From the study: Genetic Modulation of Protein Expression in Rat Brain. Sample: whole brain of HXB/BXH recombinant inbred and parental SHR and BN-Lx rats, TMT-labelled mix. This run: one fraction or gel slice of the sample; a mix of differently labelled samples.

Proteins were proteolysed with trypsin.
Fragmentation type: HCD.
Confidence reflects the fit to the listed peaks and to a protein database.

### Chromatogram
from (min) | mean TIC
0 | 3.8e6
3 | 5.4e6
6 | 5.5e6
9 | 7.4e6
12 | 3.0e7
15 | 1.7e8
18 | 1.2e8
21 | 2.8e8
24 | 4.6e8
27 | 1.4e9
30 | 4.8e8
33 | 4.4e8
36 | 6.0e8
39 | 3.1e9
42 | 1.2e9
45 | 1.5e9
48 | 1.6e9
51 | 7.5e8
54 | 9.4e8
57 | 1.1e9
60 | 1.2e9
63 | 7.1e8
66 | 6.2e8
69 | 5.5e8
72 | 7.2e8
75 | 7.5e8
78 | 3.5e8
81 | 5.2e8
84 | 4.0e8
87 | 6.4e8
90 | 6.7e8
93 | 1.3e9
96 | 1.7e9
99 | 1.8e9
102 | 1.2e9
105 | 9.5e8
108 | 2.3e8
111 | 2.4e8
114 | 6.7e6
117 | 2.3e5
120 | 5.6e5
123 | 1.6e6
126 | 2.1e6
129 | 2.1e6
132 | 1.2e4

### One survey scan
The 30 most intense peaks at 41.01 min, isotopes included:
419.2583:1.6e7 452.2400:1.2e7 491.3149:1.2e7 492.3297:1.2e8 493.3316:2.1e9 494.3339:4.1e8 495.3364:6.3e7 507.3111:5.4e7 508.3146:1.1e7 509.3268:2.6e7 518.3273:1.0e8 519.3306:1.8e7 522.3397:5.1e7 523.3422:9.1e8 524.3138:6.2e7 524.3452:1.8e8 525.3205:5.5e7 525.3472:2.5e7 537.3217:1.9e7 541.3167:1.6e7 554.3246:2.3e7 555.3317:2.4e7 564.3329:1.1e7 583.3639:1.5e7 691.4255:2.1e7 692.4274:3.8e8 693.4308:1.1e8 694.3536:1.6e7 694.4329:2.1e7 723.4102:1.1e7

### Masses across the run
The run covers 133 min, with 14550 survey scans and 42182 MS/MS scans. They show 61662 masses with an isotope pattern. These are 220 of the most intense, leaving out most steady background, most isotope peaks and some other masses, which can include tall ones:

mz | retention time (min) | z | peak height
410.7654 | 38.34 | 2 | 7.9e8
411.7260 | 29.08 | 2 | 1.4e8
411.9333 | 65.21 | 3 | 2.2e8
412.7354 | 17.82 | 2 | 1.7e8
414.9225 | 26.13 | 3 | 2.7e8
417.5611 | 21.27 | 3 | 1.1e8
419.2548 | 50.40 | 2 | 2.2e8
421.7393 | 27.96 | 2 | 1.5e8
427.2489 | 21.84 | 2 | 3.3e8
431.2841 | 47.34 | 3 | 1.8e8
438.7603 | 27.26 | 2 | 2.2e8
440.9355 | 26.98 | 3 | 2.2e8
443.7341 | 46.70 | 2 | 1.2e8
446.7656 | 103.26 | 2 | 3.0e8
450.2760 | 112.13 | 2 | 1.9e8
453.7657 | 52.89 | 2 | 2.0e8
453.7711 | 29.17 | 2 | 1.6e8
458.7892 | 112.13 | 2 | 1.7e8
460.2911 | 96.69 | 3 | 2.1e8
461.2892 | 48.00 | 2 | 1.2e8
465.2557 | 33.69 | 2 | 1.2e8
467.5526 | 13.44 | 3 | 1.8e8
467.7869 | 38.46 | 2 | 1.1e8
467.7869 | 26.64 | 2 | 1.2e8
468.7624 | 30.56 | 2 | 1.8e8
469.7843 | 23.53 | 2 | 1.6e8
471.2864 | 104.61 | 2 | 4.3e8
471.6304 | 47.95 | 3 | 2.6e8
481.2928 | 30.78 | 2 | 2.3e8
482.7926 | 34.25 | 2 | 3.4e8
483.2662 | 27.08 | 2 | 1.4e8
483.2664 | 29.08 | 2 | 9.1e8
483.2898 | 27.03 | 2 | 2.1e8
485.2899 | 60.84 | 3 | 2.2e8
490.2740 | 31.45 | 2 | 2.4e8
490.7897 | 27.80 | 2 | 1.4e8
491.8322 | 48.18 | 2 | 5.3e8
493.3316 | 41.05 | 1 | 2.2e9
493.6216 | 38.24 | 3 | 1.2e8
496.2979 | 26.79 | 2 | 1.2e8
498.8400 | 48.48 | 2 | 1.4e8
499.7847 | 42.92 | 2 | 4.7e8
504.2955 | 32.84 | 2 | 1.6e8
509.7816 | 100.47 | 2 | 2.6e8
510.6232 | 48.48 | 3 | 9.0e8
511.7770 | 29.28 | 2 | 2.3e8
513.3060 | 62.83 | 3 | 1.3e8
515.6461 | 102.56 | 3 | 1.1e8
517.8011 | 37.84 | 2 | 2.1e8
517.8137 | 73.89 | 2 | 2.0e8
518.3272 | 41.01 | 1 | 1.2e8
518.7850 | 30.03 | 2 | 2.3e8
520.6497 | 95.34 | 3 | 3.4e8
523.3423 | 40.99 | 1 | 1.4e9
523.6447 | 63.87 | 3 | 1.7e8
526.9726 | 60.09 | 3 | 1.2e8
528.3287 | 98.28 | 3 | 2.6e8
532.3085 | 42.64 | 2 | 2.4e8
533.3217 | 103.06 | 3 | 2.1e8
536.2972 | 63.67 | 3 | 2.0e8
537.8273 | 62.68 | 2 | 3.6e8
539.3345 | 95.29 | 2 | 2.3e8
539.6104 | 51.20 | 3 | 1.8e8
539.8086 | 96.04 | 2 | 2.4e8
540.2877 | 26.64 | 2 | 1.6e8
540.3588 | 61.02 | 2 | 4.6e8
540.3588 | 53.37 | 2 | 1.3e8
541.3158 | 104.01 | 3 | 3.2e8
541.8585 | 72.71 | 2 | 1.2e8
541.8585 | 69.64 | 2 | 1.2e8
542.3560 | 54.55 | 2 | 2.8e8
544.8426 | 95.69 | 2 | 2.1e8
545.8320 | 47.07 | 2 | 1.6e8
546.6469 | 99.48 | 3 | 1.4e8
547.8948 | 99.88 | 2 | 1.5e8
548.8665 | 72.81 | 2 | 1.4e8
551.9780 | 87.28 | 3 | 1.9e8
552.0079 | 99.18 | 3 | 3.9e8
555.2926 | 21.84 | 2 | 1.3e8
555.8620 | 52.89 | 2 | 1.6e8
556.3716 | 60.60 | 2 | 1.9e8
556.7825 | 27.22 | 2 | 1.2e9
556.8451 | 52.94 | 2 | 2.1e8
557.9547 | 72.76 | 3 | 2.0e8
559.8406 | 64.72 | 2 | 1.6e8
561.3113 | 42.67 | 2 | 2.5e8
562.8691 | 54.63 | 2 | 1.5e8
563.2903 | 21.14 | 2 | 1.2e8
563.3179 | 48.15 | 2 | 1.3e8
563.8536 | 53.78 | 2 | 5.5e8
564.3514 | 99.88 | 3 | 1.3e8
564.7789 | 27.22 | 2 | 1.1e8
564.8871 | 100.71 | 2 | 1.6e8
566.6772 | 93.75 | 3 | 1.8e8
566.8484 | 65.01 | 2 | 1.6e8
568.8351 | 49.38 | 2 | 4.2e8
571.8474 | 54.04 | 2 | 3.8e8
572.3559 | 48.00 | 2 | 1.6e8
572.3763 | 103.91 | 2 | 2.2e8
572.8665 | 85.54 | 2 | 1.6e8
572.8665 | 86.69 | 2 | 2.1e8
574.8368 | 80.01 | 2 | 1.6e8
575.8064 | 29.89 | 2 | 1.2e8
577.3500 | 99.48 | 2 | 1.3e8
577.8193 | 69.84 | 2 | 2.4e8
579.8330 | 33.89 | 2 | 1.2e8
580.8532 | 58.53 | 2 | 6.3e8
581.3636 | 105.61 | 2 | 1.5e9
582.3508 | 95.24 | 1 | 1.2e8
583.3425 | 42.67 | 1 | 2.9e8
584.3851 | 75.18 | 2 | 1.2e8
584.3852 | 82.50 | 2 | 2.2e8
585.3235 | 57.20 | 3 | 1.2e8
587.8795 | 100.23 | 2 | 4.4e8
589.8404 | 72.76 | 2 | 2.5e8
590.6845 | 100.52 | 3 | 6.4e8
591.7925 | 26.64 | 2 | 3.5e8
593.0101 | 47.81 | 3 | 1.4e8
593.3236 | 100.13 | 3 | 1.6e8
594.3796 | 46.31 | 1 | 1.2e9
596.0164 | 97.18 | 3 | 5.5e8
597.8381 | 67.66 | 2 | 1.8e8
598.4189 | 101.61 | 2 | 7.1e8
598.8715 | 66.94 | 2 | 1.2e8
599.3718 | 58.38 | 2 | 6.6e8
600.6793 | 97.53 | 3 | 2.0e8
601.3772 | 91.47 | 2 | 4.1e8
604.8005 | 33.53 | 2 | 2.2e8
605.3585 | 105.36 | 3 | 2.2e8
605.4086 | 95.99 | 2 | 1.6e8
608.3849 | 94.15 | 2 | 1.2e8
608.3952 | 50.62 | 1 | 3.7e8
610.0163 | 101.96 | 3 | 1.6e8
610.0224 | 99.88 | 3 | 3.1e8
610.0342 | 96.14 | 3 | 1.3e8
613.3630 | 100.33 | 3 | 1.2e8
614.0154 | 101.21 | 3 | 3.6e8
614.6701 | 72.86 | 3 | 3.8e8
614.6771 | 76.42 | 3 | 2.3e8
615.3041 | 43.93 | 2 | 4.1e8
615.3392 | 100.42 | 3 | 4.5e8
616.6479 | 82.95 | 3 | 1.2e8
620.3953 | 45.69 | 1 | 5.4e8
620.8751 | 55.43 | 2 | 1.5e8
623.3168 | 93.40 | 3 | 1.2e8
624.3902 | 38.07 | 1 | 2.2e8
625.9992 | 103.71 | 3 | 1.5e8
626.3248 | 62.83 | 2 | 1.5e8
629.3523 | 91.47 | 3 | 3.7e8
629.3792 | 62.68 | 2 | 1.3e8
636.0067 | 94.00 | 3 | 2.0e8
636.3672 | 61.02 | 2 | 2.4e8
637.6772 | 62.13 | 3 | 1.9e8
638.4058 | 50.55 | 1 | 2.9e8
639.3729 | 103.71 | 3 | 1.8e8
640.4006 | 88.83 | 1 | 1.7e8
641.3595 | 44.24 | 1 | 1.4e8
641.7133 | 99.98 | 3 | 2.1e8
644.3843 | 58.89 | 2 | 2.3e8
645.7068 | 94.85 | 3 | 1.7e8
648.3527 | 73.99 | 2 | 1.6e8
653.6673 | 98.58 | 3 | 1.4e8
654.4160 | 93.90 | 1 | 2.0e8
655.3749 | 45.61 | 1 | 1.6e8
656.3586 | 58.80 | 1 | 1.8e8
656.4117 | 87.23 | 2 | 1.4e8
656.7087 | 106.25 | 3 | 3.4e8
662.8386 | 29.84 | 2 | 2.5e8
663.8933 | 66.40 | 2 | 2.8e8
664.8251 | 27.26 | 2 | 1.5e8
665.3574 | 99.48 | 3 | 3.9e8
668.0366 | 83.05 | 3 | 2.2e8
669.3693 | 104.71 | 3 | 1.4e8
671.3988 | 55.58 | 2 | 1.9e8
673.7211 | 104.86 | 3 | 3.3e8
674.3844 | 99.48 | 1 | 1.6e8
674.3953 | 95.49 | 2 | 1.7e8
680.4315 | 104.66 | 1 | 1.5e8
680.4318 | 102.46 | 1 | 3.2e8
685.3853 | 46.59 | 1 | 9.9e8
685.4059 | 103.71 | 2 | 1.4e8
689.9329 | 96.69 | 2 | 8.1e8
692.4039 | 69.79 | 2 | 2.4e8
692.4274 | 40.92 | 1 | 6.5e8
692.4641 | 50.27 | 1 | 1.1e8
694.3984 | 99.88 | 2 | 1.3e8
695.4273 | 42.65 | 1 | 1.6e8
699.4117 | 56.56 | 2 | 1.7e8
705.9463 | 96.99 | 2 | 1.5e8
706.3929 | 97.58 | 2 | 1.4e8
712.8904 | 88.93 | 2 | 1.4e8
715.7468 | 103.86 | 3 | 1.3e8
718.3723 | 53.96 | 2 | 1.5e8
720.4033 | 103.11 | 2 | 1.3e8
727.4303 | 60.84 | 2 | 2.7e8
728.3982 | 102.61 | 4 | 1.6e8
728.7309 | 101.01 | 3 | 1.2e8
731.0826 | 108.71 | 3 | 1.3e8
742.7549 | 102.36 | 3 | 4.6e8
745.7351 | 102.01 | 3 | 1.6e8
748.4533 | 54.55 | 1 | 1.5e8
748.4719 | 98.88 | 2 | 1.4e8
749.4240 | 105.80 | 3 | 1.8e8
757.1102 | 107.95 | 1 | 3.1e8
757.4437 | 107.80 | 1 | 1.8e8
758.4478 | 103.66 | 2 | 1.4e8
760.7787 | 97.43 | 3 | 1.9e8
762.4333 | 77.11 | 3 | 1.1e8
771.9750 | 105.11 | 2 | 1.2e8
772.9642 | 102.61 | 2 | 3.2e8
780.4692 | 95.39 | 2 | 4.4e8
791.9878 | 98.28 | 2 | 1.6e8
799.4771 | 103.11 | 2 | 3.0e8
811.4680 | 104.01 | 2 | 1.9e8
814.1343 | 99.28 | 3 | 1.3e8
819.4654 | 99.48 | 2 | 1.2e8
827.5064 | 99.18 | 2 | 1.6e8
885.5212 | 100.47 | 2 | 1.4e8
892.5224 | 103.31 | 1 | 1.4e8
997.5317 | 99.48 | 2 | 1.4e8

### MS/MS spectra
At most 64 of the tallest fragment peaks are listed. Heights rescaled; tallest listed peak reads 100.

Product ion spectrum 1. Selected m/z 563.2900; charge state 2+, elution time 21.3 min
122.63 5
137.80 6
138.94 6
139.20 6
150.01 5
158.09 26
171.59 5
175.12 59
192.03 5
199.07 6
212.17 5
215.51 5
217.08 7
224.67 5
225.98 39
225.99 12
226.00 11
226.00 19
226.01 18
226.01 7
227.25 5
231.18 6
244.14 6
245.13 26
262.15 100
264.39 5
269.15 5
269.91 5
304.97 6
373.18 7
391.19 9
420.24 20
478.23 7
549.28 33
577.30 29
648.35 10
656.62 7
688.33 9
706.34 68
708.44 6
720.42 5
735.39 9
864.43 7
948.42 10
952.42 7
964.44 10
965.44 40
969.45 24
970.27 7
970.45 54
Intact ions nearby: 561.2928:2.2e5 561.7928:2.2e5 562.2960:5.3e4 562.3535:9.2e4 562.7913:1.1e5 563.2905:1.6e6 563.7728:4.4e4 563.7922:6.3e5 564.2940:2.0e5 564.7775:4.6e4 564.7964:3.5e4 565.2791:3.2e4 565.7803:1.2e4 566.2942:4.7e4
Call: (tmtpro)-DEVSESR (very strong)
From: Neurofilament light polypeptide (Nefl, P19527)
Fragment ions:
m/z 158.09: y1-NH3
m/z 175.12: y1
m/z 199.07: internal SE-H2O
m/z 217.08: internal SE
m/z 244.14: y2-H2O
m/z 245.13: y2-NH3
m/z 262.15: y2
m/z 373.18: y3-H2O
m/z 391.19: y3
m/z 420.24: b1
m/z 478.23: y4
m/z 549.28: b2
m/z 577.30: y5
m/z 648.35: b3
m/z 688.33: y6-H2O
m/z 706.34: y6
m/z 735.39: b4
m/z 864.43: b5

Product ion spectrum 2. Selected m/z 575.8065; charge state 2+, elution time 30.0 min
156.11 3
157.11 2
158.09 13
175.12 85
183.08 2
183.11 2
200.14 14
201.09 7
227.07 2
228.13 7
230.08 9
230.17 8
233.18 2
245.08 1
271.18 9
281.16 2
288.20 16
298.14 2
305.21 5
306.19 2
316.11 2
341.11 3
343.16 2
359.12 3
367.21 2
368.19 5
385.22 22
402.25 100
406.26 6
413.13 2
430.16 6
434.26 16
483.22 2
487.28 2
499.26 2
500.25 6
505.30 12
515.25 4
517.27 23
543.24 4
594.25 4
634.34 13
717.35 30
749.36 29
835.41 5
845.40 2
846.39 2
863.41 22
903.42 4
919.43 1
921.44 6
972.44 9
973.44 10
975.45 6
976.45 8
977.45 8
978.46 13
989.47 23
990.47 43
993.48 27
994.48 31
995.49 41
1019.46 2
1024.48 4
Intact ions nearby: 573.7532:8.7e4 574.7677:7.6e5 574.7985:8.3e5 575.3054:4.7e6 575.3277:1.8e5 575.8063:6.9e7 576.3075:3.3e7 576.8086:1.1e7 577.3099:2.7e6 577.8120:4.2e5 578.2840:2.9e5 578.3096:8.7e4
Call: (tmtpro)-EAEDNLR (weak); (tmtpro)-EAEDNIR (weak)
From: Asparagine--tRNA ligase, cytoplasmic (Nars1, F1LPV0)
Fragment ions (first sequence):
m/z 157.11: y1-H2O
m/z 158.09: y1-NH3
m/z 175.12: y1
m/z 183.08: internal AE-H2O
m/z 200.14: internal NL-CO
m/z 201.09: internal AE
m/z 227.07: internal ED-H2O
m/z 228.13: internal NL
m/z 230.08: internal DN
m/z 245.08: internal ED
m/z 271.18: y2-NH3
m/z 288.20: y2
m/z 305.21: cleaved tag
m/z 316.11: internal AED
m/z 341.11: internal EDN-H2O
m/z 343.16: internal DNL
m/z 359.12: internal EDN
m/z 385.22: y3-NH3
m/z 402.25: y3
m/z 406.26: a1
m/z 430.16: internal AEDN
m/z 434.26: b1
m/z 487.28: b2-H2O
m/z 499.26: y4-H2O
m/z 500.25: y4-NH3
m/z 505.30: b2
m/z 517.27: y4
m/z 634.34: b3
m/z 717.35: y6
m/z 749.36: b4
m/z 835.41: a5
m/z 845.40: b5-H2O
m/z 846.39: b5-NH3
m/z 863.41: b5

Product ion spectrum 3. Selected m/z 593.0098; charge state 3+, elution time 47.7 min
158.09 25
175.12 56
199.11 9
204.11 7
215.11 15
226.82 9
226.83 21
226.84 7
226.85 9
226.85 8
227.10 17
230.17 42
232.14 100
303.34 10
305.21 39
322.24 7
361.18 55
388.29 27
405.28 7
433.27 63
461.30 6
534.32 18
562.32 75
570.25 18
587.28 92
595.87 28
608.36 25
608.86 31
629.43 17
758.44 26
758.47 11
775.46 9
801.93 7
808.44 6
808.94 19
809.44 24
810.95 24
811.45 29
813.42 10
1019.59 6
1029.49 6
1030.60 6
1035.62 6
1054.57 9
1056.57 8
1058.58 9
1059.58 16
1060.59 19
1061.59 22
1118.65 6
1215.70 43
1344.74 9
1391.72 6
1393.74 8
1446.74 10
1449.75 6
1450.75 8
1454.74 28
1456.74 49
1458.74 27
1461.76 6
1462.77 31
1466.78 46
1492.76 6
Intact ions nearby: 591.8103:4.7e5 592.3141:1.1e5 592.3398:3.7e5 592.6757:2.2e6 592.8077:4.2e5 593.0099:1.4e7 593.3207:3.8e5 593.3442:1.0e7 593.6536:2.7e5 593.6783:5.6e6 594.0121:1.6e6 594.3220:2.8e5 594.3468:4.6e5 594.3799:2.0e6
Call: (tmtpro)-QEPVK(tmtpro)PEEGR (very strong)
From: Transforming protein RhoA (Rhoa, P61589)
Fragment ions:
m/z 158.09: y1-NH3
m/z 175.12: y1
m/z 199.11: internal EP-CO
m/z 215.11: y2-NH3
m/z 227.10: internal EP
m/z 232.14: y2
m/z 305.21: cleaved tag
m/z 361.18: y3
m/z 405.28: a1
m/z 433.27: b1
m/z 534.32: a2
m/z 562.32: b2
m/z 570.25: y5-NH3
m/z 587.28: y5
m/z 595.87: b5²⁺
m/z 608.36: y8²⁺
m/z 608.86: y8²⁺ 13C
m/z 629.43: internal PVK(tmtpro)
m/z 758.44: b4
m/z 758.47: internal EPVK(tmtpro)
m/z 1019.59: y6
m/z 1118.65: y7
m/z 1215.70: y8
m/z 1344.74: y9

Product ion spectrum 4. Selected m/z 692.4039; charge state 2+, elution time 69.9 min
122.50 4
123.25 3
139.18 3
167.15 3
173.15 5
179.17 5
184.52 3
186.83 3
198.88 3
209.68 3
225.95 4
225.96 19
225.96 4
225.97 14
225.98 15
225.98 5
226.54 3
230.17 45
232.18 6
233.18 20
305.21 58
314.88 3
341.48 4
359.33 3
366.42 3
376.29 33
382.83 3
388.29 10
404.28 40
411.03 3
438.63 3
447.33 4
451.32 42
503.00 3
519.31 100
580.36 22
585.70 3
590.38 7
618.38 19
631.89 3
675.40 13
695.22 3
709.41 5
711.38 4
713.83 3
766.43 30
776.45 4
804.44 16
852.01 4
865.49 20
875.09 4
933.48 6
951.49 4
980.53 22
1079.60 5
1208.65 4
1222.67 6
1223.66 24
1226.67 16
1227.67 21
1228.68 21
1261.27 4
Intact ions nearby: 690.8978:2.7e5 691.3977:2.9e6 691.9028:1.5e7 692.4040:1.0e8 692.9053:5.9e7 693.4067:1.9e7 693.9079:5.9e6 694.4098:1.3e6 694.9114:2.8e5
Call: (tmtpro)-VDVGEEK(tmtpro) (very strong)
From: Cystatin-B (Cstb, P01041)
Fragment ions:
m/z 305.21: cleaved tag
m/z 376.29: a1
m/z 404.28: b1
m/z 451.32: y1
m/z 519.31: b2
m/z 580.36: y2
m/z 590.38: a3
m/z 618.38: b3
m/z 675.40: b4
m/z 709.41: y3
m/z 766.43: y4
m/z 776.45: a5
m/z 804.44: b5
m/z 865.49: y5
m/z 933.48: b6
m/z 980.53: y6

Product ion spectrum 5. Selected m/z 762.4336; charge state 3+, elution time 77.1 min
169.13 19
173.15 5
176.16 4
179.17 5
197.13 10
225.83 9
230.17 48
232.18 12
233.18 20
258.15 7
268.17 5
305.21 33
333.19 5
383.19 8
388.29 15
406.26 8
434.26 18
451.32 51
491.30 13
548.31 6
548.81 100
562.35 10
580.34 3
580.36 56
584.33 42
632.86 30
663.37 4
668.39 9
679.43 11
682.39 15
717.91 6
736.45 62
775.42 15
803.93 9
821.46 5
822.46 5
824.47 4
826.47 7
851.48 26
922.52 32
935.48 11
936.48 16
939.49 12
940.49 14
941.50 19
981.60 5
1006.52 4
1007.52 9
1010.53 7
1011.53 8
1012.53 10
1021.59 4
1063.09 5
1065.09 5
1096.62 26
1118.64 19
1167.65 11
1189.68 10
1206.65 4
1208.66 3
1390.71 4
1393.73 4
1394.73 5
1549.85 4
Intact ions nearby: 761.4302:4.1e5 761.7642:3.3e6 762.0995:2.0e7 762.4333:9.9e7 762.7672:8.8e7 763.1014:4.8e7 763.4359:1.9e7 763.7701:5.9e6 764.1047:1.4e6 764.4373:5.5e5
Call: (tmtpro)-EK(tmtpro)DDAPVADGVEK(tmtpro) (very strong)
From: Neuromodulin (Gap43, P07936)
Fragment ions:
m/z 169.13: internal PV-CO
m/z 197.13: internal PV
m/z 268.17: internal APV
m/z 305.21: cleaved tag
m/z 383.19: internal DAPV
m/z 406.26: a1
m/z 434.26: b1
m/z 451.32: y1
m/z 491.30: b3²⁺
m/z 548.81: b4²⁺
m/z 562.35: y2-H2O
m/z 580.36: y2
m/z 584.33: b5²⁺
m/z 632.86: b6²⁺
m/z 663.37: internal K(tmtpro)DD
m/z 679.43: y3
m/z 682.39: b7²⁺
m/z 717.91: b8²⁺
m/z 736.45: y4
m/z 775.42: b9²⁺
m/z 803.93: b10²⁺
m/z 851.48: y5
m/z 922.52: y6
m/z 981.60: b3
m/z 1021.59: y7
m/z 1096.62: b4
m/z 1118.64: y8
m/z 1167.65: b5
m/z 1189.68: y9
m/z 1549.85: b9

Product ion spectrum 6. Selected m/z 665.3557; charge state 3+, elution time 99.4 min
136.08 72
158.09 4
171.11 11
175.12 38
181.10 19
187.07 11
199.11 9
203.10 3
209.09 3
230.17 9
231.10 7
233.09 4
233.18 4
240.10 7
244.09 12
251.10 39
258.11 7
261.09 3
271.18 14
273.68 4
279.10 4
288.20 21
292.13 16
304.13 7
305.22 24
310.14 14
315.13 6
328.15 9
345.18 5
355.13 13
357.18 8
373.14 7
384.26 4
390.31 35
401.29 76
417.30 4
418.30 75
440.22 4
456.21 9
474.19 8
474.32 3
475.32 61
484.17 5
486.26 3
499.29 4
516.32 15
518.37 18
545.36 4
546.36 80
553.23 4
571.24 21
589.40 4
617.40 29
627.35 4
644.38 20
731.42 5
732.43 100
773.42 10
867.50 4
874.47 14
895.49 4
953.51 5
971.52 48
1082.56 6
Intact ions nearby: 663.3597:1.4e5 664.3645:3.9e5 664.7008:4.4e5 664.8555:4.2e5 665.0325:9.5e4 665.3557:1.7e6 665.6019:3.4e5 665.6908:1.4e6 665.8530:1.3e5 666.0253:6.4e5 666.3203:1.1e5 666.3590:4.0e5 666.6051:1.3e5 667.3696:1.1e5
Call: (tmtpro)-IGAADYQPTEQDILR (very strong)
From: Guanine nucleotide-binding protein G(o) subunit alpha (Gnao1, P59215)
Fragment ions:
m/z 136.08: Y immonium
m/z 158.09: y1-NH3
m/z 171.11: internal PT-CO
m/z 175.12: y1
m/z 181.10: internal PT-H2O
m/z 187.07: internal AD
m/z 199.11: internal PT
m/z 203.10: internal TE-CO
m/z 231.10: internal TE
m/z 240.10: internal EQ-H2O
m/z 244.09: internal QD
m/z 251.10: internal DY-CO
m/z 258.11: internal EQ
m/z 271.18: y2-NH3
m/z 279.10: internal DY
m/z 288.20: y2
m/z 292.13: internal YQ
m/z 305.22: cleaved tag
m/z 310.14: internal PTE-H2O
m/z 315.13: internal GAAD
m/z 328.15: internal PTE
m/z 355.13: internal EQD-H2O
m/z 357.18: internal QDI
m/z 373.14: internal EQD
m/z 384.26: y3-NH3
m/z 390.31: a1
m/z 401.29: y3
m/z 418.30: b1
m/z 456.21: internal QPTE
m/z 474.19: internal TEQD
m/z 475.32: b2
m/z 486.26: y8²⁺
m/z 499.29: y4-NH3
m/z 516.32: y4
m/z 518.37: a3
m/z 546.36: b3
m/z 571.24: internal PTEQD
m/z 589.40: a4
m/z 617.40: b4
m/z 627.35: y5-NH3
m/z 644.38: y5
m/z 732.43: b5
m/z 773.42: y6
m/z 867.50: a6
m/z 874.47: y7
m/z 895.49: b6
m/z 953.51: y8-H2O
m/z 971.52: y8
m/z 1082.56: y9-NH3

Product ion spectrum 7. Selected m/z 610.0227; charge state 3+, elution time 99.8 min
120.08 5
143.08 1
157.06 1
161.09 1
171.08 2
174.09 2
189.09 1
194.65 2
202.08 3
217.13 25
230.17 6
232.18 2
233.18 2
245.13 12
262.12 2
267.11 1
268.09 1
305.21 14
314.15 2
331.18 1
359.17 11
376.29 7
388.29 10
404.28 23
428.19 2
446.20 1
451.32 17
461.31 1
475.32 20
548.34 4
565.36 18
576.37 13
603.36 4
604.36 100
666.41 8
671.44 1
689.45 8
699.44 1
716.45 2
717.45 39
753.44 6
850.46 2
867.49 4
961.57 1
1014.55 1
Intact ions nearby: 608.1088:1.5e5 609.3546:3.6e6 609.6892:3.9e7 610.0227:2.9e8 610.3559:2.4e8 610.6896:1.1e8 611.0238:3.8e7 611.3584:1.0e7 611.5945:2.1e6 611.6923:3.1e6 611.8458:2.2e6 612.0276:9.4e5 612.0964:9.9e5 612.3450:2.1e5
Call: (tmtpro)-VAEIPFNSTNK(tmtpro) (very strong)
From: Sodium/potassium-transporting ATPase subunit alpha-2 (Atp1a2, P06686) (or a close relative)
Fragment ions:
m/z 120.08: F immonium
m/z 161.09: internal ST-CO
m/z 171.08: internal ST-H2O
m/z 174.09: internal NS-CO
m/z 189.09: internal ST
m/z 202.08: internal NS
m/z 217.13: internal PF-CO
m/z 245.13: internal PF
m/z 262.12: internal FN
m/z 305.21: cleaved tag
m/z 359.17: internal PFN
m/z 376.29: a1
m/z 404.28: b1
m/z 446.20: internal PFNS
m/z 451.32: y1
m/z 475.32: b2
m/z 548.34: y2-NH3
m/z 565.36: y2
m/z 576.37: a3
m/z 604.36: b3
m/z 666.41: y3
m/z 689.45: a4
m/z 699.44: b4-H2O
m/z 717.45: b4
m/z 753.44: y4
m/z 850.46: y5-NH3
m/z 867.49: y5
m/z 961.57: b6
m/z 1014.55: y6

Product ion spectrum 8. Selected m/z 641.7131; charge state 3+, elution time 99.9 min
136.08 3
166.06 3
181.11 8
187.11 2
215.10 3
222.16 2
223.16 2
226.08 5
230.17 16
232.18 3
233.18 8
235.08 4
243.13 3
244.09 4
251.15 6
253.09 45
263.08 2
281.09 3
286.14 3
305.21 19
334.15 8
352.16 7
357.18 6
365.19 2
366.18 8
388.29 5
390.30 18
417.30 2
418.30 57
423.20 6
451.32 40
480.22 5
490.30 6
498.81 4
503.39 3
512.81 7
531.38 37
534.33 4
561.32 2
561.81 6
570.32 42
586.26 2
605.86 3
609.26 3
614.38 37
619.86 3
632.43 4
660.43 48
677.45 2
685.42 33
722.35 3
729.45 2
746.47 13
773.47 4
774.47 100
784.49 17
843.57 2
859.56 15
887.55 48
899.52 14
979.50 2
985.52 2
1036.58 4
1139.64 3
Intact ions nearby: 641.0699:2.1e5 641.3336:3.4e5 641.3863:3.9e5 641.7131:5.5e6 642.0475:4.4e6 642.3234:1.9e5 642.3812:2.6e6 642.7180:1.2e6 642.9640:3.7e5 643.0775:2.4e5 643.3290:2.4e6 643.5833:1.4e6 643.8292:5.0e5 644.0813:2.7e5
Call: (tmtpro)-IIENLHDVAYK(tmtpro) (very strong)
From: Cytochrome b-c1 complex subunit 2, mitochondrial (Uqcrc2, P32551)
Fragment ions:
m/z 136.08: Y immonium
m/z 187.11: internal DV-CO
m/z 215.10: internal DV
m/z 223.16: internal LH-CO
m/z 226.08: internal EN-H2O
m/z 243.13: internal IE
m/z 244.09: internal EN
m/z 251.15: internal LH
m/z 253.09: internal HD
m/z 286.14: internal DVA
m/z 305.21: cleaved tag
m/z 352.16: internal HDV
m/z 357.18: internal IEN
m/z 365.19: internal NLH
m/z 366.18: internal LHD
m/z 390.30: a1
m/z 418.30: b1
m/z 423.20: internal HDVA
m/z 451.32: y1
m/z 480.22: internal NLHD
m/z 503.39: a2
m/z 512.81: b6²⁺
m/z 531.38: b2
m/z 561.32: b7-H2O²⁺
m/z 561.81: b7-NH3²⁺
m/z 570.32: b7²⁺
m/z 614.38: y2
m/z 619.86: b8²⁺
m/z 632.43: a3
m/z 660.43: b3
m/z 685.42: y3
m/z 746.47: a4
m/z 774.47: b4
m/z 784.49: y4
m/z 859.56: a5
m/z 887.55: b5
m/z 899.52: y5
m/z 1036.58: y6
m/z 1139.64: b7

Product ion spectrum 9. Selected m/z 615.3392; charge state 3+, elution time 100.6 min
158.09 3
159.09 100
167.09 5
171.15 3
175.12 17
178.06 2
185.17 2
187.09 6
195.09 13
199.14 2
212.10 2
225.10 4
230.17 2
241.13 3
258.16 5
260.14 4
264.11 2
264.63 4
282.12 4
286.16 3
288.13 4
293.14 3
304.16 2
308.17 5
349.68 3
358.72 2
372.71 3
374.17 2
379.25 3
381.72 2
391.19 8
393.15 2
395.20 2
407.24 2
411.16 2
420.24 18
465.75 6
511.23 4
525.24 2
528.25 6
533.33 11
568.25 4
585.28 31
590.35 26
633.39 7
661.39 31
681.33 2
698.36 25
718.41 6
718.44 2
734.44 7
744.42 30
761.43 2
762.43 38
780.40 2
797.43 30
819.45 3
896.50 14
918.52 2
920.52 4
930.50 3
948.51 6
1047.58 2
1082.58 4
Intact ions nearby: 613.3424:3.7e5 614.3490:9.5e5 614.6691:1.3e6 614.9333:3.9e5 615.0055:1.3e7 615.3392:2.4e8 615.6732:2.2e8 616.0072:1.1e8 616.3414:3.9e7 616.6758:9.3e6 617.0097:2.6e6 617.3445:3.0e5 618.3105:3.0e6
Call: (tmtpro)-DLGATWVVLGHSER (very strong)
From: Triosephosphate isomerase (Tpi1, P48500)
Fragment ions:
m/z 158.09: y1-NH3
m/z 159.09: W immonium
m/z 167.09: internal GH-CO
m/z 171.15: internal VV-CO
m/z 175.12: y1
m/z 195.09: internal GH
m/z 199.14: internal VV
m/z 225.10: internal HS
m/z 258.16: internal WV-CO
m/z 260.14: internal TW-CO
m/z 264.11: internal GHS-H2O
m/z 264.63: y4²⁺
m/z 282.12: internal GHS
m/z 286.16: internal WV
m/z 288.13: internal TW
m/z 293.14: y5²⁺
m/z 304.16: y2
m/z 308.17: internal LGH
m/z 349.68: y6²⁺
m/z 374.17: y3-NH3
m/z 391.19: y3
m/z 395.20: internal LGHS
m/z 407.24: internal VLGH
m/z 411.16: internal GHSE
m/z 420.24: b1
m/z 511.23: y4-NH3
m/z 528.25: y4
m/z 533.33: b2
m/z 568.25: y5-NH3
m/z 585.28: y5
m/z 590.35: b3
m/z 633.39: a4
m/z 661.39: b4
m/z 681.33: y6-NH3
m/z 698.36: y6
m/z 718.41: b11-H2O²⁺
m/z 734.44: a5
m/z 744.42: b5-H2O
m/z 762.43: b5
m/z 780.40: y7-NH3
m/z 797.43: y7
m/z 896.50: y8
m/z 920.52: a6
m/z 930.50: b6-H2O
m/z 948.51: b6
m/z 1047.58: b7
m/z 1082.58: y9

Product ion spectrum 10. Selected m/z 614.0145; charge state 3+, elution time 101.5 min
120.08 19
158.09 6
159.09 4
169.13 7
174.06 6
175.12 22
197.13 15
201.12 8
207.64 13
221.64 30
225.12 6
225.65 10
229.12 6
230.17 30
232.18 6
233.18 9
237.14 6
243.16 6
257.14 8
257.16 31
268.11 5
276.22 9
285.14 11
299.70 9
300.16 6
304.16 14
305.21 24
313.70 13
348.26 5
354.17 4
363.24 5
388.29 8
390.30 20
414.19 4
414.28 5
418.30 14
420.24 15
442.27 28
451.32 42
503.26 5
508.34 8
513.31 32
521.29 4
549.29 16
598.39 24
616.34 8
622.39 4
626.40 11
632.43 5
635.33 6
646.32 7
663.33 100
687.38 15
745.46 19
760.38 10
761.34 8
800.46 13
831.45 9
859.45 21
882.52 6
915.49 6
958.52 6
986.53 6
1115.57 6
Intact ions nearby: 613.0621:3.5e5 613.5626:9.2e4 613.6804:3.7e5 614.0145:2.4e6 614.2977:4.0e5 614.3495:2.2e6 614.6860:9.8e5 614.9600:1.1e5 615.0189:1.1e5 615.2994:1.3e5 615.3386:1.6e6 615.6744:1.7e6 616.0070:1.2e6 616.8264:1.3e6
Call: (tmtpro)-HALVEADIAIQAER (very strong)
From: Spectrin beta chain (Sptbn1, A6JQC5)
Fragment ions:
m/z 158.09: y1-NH3
m/z 175.12: y1
m/z 221.64: b1²⁺
m/z 257.16: b2²⁺
m/z 300.16: internal VEA
m/z 304.16: y2
m/z 305.21: cleaved tag
m/z 313.70: b3²⁺
m/z 363.24: b4²⁺
m/z 414.28: a1
m/z 442.27: b1
m/z 503.26: y4
m/z 513.31: b2
m/z 549.29: y10-H2O²⁺
m/z 616.34: y5
m/z 626.40: b3
m/z 687.38: y6
m/z 800.46: y7
m/z 915.49: y8
m/z 986.53: y9
m/z 1115.57: y10

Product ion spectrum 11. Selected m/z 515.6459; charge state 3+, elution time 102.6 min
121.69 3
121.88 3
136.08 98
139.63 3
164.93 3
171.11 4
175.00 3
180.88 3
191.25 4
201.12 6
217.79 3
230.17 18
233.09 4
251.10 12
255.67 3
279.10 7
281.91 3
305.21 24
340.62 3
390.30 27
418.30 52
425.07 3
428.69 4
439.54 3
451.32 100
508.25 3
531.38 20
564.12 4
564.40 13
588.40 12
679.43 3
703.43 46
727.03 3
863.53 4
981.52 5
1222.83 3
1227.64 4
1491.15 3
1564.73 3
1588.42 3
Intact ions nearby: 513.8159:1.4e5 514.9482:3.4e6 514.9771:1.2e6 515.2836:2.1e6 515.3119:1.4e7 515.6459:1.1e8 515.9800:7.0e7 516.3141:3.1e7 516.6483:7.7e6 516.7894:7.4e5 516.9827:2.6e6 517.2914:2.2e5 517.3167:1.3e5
Call: (tmtpro)-ILGDYDIK(tmtpro) (very strong)
From: Synapsin-2 (Syn2, Q63537)
Fragment ions:
m/z 136.08: Y immonium
m/z 171.11: internal LG
m/z 251.10: internal DY-CO
m/z 279.10: internal DY
m/z 305.21: cleaved tag
m/z 390.30: a1
m/z 418.30: b1
m/z 451.32: y1
m/z 531.38: b2
m/z 564.40: y2
m/z 588.40: b3
m/z 679.43: y3
m/z 703.43: b4
m/z 981.52: b6

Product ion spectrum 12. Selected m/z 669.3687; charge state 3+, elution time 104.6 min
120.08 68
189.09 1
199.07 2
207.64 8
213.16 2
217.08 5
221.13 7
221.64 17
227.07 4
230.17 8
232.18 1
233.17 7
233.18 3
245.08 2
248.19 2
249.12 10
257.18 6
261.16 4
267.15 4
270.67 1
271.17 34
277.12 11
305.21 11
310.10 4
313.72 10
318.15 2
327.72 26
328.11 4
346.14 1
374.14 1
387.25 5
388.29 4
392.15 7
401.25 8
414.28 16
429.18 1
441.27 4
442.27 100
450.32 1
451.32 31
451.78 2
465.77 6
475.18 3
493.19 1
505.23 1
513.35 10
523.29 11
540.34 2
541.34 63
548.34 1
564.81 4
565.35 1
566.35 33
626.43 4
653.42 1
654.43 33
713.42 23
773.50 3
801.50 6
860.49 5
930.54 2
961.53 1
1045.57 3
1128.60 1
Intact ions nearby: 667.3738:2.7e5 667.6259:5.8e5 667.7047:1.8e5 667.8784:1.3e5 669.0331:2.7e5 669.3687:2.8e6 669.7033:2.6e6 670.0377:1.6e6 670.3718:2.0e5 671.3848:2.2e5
Call: (tmtpro)-HVLFEDTFFDK(tmtpro) (very strong)
From: Synaptic vesicle glycoprotein 2B (Sv2b, Q63564)
Fragment ions:
m/z 120.08: F immonium
m/z 189.09: internal DT-CO
m/z 199.07: internal DT-H2O
m/z 213.16: internal VL
m/z 217.08: internal DT
m/z 221.13: internal TF-CO
m/z 221.64: b1²⁺
m/z 227.07: internal ED-H2O
m/z 233.17: internal LF-CO
m/z 245.08: internal ED
m/z 249.12: internal TF
m/z 261.16: internal LF
m/z 271.17: b2²⁺
m/z 277.12: internal FE
m/z 305.21: cleaved tag
m/z 327.72: b3²⁺
m/z 374.14: internal FED-H2O
m/z 392.15: internal FED
m/z 401.25: b4²⁺
m/z 414.28: a1
m/z 442.27: b1
m/z 451.32: y1
m/z 465.77: b5²⁺
m/z 493.19: internal FEDT
m/z 505.23: internal LFED
m/z 513.35: a2
m/z 523.29: b6²⁺
m/z 541.34: b2
m/z 548.34: y2-H2O
m/z 564.81: b7-H2O²⁺
m/z 566.35: y2
m/z 626.43: a3
m/z 654.43: b3
m/z 713.42: y3
m/z 773.50: a4
m/z 801.50: b4
m/z 860.49: y4
m/z 930.54: b5
m/z 961.53: y5
m/z 1045.57: b6
m/z 1128.60: b7-H2O

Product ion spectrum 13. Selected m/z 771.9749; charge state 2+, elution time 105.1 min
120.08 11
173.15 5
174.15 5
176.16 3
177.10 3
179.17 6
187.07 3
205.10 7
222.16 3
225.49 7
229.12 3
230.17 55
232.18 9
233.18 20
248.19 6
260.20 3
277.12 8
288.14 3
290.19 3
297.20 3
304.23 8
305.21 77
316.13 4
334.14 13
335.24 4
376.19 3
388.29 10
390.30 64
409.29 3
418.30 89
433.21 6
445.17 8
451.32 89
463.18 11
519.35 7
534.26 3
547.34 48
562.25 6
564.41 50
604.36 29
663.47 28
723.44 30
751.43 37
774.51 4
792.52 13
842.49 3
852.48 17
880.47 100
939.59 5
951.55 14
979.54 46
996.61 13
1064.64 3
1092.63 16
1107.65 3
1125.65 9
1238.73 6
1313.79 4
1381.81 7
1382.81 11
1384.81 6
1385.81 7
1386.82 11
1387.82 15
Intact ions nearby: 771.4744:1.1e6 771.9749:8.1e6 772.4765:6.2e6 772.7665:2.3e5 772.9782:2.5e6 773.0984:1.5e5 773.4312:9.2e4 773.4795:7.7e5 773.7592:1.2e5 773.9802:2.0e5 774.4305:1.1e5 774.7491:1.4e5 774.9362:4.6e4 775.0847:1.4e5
Call: (tmtpro)-IEGFEVLK(tmtpro) (very strong)
From: Protein phosphatase 1 regulatory subunit 7 (Ppp1r7, Q5HZV9)
Fragment ions:
m/z 120.08: F immonium
m/z 177.10: internal GF-CO
m/z 187.07: internal EG
m/z 205.10: internal GF
m/z 229.12: internal EV
m/z 277.12: internal FE
m/z 305.21: cleaved tag
m/z 316.13: internal EGF-H2O
m/z 334.14: internal EGF
m/z 376.19: internal FEV
m/z 390.30: a1
m/z 418.30: b1
m/z 433.21: internal GFEV
m/z 451.32: y1
m/z 463.18: internal EGFE
m/z 519.35: a2
m/z 547.34: b2
m/z 564.41: y2
m/z 604.36: b3
m/z 663.47: y3
m/z 723.44: a4
m/z 751.43: b4
m/z 774.51: y4-H2O
m/z 792.52: y4
m/z 852.48: a5
m/z 880.47: b5
m/z 939.59: y5
m/z 951.55: a6
m/z 979.54: b6
m/z 996.61: y6
m/z 1064.64: a7
m/z 1092.63: b7
m/z 1107.65: y7-H2O
m/z 1125.65: y7

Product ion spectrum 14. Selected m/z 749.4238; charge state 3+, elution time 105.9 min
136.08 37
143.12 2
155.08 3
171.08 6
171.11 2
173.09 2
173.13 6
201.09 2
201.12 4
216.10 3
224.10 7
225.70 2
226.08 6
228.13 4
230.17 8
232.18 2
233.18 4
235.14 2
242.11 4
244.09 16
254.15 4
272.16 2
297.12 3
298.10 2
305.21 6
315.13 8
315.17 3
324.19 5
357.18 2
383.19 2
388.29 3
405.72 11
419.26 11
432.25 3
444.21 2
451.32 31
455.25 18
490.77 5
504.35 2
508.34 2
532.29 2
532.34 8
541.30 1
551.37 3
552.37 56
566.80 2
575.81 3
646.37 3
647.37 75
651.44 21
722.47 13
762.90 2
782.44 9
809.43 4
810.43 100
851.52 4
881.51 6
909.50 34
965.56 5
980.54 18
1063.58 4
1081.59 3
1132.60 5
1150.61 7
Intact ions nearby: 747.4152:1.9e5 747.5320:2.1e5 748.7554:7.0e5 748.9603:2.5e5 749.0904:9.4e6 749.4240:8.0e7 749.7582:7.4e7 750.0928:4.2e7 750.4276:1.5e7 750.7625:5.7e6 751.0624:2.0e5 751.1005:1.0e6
Call: (tmtpro)-NLDYVATSINEAVTK(tmtpro) (very strong)
From: Aspartate aminotransferase, cytoplasmic (Got1, P13221)
Fragment ions:
m/z 136.08: Y immonium
m/z 143.12: internal VA-CO
m/z 155.08: internal AT-H2O
m/z 171.11: internal VA
m/z 173.09: internal AT
m/z 173.13: internal SI-CO
m/z 201.09: internal EA
m/z 201.12: internal SI
m/z 216.10: internal NE-CO
m/z 226.08: internal NE-H2O
m/z 228.13: internal IN
m/z 244.09: internal NE
m/z 254.15: internal VAT-H2O
m/z 272.16: internal VAT
m/z 297.12: internal NEA-H2O
m/z 305.21: cleaved tag
m/z 315.13: internal NEA
m/z 315.17: internal SIN
m/z 357.18: internal INE
m/z 419.26: b1
m/z 444.21: internal SINE
m/z 451.32: y1
m/z 504.35: a2
m/z 532.34: b2
m/z 552.37: y2
m/z 647.37: b3
m/z 651.44: y3
m/z 722.47: y4
m/z 782.44: a4
m/z 810.43: b4
m/z 851.52: y5
m/z 881.51: a5
m/z 909.50: b5
m/z 965.56: y6
m/z 980.54: b6
m/z 1063.58: b7-H2O
m/z 1081.59: b7
m/z 1150.61: b8-H2O

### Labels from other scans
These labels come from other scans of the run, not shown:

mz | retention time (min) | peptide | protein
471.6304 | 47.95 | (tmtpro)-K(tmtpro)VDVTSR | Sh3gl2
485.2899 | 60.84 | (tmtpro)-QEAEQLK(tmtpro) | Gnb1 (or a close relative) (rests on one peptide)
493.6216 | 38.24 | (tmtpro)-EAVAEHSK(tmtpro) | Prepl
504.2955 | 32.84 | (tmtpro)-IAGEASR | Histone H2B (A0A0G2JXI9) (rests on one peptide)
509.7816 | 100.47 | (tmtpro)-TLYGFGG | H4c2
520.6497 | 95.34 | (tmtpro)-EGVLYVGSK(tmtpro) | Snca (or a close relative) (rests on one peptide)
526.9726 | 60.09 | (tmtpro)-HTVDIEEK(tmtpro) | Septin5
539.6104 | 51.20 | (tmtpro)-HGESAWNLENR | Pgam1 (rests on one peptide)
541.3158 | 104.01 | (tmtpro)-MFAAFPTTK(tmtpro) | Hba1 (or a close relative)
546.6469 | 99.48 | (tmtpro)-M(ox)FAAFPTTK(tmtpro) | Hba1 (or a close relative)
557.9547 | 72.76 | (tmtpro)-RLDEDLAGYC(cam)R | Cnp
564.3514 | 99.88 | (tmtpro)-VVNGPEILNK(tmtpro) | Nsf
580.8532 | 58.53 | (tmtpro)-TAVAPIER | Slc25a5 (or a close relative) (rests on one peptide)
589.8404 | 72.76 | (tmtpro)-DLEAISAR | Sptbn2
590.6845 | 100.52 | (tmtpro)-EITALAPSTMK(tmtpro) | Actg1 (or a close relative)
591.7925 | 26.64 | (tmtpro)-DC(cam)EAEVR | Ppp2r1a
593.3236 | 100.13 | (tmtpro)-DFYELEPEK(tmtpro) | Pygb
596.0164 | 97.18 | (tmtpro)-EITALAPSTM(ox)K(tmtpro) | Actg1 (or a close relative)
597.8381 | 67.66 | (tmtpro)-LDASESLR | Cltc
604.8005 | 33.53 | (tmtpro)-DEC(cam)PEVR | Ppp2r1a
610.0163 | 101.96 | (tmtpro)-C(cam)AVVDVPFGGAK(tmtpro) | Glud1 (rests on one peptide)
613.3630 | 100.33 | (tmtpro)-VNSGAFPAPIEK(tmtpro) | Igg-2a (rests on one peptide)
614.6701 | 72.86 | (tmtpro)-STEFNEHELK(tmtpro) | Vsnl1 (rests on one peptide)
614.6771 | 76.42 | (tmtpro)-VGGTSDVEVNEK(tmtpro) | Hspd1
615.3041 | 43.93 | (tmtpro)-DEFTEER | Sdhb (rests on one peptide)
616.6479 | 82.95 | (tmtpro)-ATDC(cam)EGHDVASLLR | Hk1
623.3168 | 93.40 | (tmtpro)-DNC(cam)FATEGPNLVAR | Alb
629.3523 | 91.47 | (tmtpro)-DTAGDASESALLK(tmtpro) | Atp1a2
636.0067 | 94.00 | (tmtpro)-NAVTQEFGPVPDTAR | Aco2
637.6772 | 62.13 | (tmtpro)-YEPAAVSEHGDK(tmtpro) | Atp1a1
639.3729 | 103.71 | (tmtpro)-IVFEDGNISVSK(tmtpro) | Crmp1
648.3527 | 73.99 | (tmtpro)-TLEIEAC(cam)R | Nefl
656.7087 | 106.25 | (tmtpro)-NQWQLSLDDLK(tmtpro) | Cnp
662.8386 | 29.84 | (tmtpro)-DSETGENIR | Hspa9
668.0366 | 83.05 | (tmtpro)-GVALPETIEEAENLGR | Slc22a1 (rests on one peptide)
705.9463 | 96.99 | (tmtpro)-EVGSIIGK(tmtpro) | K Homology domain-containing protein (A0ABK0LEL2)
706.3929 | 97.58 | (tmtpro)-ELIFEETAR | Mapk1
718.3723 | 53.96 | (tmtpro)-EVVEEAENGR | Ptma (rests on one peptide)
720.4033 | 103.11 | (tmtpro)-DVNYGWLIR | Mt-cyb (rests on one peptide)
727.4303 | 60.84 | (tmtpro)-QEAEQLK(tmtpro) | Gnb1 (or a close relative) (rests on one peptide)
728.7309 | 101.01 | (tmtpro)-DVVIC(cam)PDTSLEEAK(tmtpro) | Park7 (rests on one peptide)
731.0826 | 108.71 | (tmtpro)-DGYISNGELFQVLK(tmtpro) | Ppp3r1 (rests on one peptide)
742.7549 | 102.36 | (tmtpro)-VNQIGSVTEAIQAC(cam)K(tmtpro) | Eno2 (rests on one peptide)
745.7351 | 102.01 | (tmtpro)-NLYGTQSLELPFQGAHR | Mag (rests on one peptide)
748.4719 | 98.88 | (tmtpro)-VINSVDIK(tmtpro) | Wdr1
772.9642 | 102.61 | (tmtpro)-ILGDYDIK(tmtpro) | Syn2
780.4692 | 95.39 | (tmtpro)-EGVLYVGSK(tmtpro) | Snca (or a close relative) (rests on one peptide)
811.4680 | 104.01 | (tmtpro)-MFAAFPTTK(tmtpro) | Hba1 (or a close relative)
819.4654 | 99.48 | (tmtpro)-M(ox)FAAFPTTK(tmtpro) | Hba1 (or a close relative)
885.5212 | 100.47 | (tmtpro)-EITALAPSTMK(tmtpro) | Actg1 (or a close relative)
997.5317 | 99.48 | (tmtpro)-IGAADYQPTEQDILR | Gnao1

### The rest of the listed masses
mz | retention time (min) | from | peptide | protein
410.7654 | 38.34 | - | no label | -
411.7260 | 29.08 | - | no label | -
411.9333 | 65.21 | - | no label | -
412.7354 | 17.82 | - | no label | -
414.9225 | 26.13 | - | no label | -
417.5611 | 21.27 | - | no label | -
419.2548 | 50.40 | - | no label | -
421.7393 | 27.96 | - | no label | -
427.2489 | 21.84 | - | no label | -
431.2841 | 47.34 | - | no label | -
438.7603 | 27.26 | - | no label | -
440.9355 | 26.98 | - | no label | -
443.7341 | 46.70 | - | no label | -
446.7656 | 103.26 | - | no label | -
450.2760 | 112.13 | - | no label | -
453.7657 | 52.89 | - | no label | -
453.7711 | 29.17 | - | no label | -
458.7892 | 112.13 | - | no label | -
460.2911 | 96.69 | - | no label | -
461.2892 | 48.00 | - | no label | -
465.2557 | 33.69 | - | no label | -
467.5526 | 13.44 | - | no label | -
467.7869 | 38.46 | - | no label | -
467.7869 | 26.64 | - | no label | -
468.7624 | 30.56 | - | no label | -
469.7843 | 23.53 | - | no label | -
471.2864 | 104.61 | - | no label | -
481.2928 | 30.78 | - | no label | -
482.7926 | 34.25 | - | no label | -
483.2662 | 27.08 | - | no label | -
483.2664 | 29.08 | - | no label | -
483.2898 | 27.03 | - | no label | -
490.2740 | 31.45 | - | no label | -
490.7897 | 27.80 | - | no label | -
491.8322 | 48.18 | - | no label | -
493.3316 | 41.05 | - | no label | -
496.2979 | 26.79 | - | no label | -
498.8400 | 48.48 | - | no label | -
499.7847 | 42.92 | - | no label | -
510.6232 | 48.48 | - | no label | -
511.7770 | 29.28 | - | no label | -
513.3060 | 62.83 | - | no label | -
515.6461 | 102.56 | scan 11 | (tmtpro)-ILGDYDIK(tmtpro) | Syn2
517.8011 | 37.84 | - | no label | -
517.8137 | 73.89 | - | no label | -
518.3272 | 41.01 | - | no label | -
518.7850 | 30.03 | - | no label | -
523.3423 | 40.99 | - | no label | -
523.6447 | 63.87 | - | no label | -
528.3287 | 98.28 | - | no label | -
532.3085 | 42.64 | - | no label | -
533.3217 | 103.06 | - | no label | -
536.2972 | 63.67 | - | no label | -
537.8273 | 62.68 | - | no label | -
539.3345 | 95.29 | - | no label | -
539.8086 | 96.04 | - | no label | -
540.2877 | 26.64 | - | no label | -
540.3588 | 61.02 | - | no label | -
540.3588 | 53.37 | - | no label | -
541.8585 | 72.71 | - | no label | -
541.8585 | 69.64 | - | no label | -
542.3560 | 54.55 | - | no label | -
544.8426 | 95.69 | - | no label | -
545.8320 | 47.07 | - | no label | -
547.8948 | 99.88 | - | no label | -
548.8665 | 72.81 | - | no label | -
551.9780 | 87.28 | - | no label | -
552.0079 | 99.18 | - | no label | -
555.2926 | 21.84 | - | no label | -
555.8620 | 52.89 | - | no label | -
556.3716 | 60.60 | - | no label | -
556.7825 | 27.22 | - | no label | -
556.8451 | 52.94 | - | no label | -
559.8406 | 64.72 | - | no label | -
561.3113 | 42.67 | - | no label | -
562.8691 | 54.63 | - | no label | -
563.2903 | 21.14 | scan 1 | (tmtpro)-DEVSESR | Nefl
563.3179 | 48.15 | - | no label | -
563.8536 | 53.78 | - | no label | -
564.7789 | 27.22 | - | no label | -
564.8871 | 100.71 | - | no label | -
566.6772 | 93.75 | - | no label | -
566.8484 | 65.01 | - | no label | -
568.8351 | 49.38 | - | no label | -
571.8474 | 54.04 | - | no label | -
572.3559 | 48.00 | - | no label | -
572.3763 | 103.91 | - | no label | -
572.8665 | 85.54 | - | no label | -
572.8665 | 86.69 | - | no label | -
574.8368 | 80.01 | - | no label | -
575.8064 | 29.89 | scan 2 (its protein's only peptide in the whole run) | (tmtpro)-EAEDNLR (I or L uncertain) | Nars1 (rests on one peptide)
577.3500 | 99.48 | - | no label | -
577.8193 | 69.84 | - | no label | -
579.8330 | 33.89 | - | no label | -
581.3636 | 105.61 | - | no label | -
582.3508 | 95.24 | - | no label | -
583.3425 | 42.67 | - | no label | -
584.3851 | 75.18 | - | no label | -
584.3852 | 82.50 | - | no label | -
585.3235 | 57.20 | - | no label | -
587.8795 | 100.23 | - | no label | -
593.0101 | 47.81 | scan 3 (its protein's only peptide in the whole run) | (tmtpro)-QEPVK(tmtpro)PEEGR | Rhoa (rests on one peptide)
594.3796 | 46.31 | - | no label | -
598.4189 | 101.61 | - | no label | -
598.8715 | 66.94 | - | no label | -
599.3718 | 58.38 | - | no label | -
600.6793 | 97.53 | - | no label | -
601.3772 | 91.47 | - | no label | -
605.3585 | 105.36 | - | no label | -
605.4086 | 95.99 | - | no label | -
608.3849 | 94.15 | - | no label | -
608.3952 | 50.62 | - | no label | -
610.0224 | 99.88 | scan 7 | (tmtpro)-VAEIPFNSTNK(tmtpro) | Atp1a2 (or a close relative)
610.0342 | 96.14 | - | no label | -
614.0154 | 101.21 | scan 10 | (tmtpro)-HALVEADIAIQAER | Sptbn1
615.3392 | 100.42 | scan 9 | (tmtpro)-DLGATWVVLGHSER | Tpi1
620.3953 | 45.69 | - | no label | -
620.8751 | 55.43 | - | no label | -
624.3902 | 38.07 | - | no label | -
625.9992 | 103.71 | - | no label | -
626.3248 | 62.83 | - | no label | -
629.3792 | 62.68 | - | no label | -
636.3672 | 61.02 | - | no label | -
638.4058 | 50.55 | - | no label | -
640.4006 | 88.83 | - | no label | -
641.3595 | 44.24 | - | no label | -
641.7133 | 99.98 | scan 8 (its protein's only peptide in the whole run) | (tmtpro)-IIENLHDVAYK(tmtpro) | Uqcrc2 (rests on one peptide)
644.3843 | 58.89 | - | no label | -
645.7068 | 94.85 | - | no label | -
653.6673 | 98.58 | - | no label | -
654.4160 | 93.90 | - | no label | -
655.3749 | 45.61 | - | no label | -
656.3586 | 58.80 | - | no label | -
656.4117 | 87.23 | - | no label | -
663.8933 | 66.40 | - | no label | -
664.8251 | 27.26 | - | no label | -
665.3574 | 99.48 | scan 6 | (tmtpro)-IGAADYQPTEQDILR | Gnao1
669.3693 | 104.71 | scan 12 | (tmtpro)-HVLFEDTFFDK(tmtpro) | Sv2b
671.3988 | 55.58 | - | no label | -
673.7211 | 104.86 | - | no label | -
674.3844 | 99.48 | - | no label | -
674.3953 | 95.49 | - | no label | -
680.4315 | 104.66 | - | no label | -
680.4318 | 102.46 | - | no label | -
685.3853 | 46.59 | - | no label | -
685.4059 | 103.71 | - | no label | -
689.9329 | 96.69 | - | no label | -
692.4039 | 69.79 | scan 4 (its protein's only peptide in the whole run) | (tmtpro)-VDVGEEK(tmtpro) | Cstb (rests on one peptide)
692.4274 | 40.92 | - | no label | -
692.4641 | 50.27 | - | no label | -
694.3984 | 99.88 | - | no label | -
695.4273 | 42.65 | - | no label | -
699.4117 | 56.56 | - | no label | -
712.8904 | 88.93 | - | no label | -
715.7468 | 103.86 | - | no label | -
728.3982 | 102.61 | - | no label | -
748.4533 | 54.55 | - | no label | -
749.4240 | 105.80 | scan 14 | (tmtpro)-NLDYVATSINEAVTK(tmtpro) | Got1
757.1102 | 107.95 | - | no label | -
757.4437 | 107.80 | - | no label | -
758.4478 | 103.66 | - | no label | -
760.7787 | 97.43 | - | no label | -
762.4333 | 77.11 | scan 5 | (tmtpro)-EK(tmtpro)DDAPVADGVEK(tmtpro) | Gap43
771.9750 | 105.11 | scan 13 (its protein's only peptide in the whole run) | (tmtpro)-IEGFEVLK(tmtpro) | Ppp1r7 (rests on one peptide)
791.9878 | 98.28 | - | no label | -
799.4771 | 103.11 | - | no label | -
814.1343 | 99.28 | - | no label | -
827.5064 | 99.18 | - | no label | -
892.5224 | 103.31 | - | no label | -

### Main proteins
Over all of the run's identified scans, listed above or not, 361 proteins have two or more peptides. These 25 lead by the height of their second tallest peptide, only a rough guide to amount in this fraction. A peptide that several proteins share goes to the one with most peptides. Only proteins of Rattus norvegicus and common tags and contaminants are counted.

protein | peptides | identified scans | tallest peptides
Sodium/potassium-transporting ATPase subunit alpha-2 (Atp1a2, P06686) | 5 | 22 | 3.7e8 3.1e8 7.7e7
Protein phosphatase 2 scaffold subunit A alpha (Ppp2r1a, A0ABK0M661) | 3 | 8 | 3.5e8 2.2e8 5.3e6
2',3'-cyclic-nucleotide 3'-phosphodiesterase (Cnp, P13233) | 3 | 13 | 3.4e8 2.0e8 2.9e6
Neurofilament light polypeptide (Nefl, P19527) | 2 | 9 | 1.6e8 1.2e8
Stress-70 protein, mitochondrial (Hspa9, P48721) | 6 | 18 | 2.5e8 1.0e8 2.8e7
60 kDa heat shock protein, mitochondrial (Hspd1, P63039) | 3 | 17 | 2.3e8 1.0e8 2.0e6
Aconitate hydratase, mitochondrial (Aco2, Q9ER34) | 3 | 13 | 2.0e8 9.5e7 3.5e6
Microtubule-associated protein 2 (Map2, P15146) | 5 | 12 | 9.8e7 8.6e7 2.1e7
Synapsin-2 (Syn2, Q63537) | 4 | 8 | 3.2e8 8.1e7 6.4e6
Dihydropyrimidinase-related protein 2 (Dpysl2, P47942) | 3 | 24 | 1.8e8 7.5e7 1.9e7
Parvalbumin alpha (Pvalb, P02625) | 3 | 37 | 6.0e7 5.8e7 7.0e6
Spectrin beta chain, non-erythrocytic 2 (Sptbn2, Q9QWN8) | 5 | 8 | 2.5e8 5.7e7 1.9e7
Transketolase (Tkt, P50137) | 3 | 7 | 6.1e7 5.0e7 9.0e6
Histone H4 (H4c2, P62804) | 2 | 4 | 2.6e8 4.7e7
Apolipoprotein E (Apoe, P02650) | 2 | 5 | 9.5e7 4.2e7
Neuromodulin (Gap43, P07936) | 3 | 13 | 1.1e8 4.1e7 2.0e7
Clathrin heavy chain 1 (Cltc, P11442) | 4 | 10 | 1.8e8 2.8e7 1.9e7
Inositol 1,4,5-trisphosphate-gated calcium channel ITPR1 (Itpr1, P29994) | 7 | 19 | 4.3e7 2.6e7 2.5e7
Myelin basic protein (Mbp, P02688) | 2 | 9 | 2.0e8 2.6e7
Actin-related protein 3 (Actr3, Q4V7C7) | 3 | 7 | 2.9e7 2.6e7 4.8e6
MTCL family member 3 (Mtcl3, A0ABK0L8H3) | 2 | 4 | 2.7e7 2.5e7
Elongation factor Tu, mitochondrial (Tufm, P85834) | 2 | 8 | 3.2e7 2.3e7
Protein disulfide-isomerase (P4hb, P04785) | 2 | 6 | 4.5e7 2.3e7
Spectrin beta chain (Sptbn1, A6JQC5) | 7 | 28 | 3.6e8 2.2e7 8.9e6
Medium-chain acyl-CoA ligase ACSF2, mitochondrial (Acsf2, Q499N5) | 2 | 5 | 7.0e7 2.2e7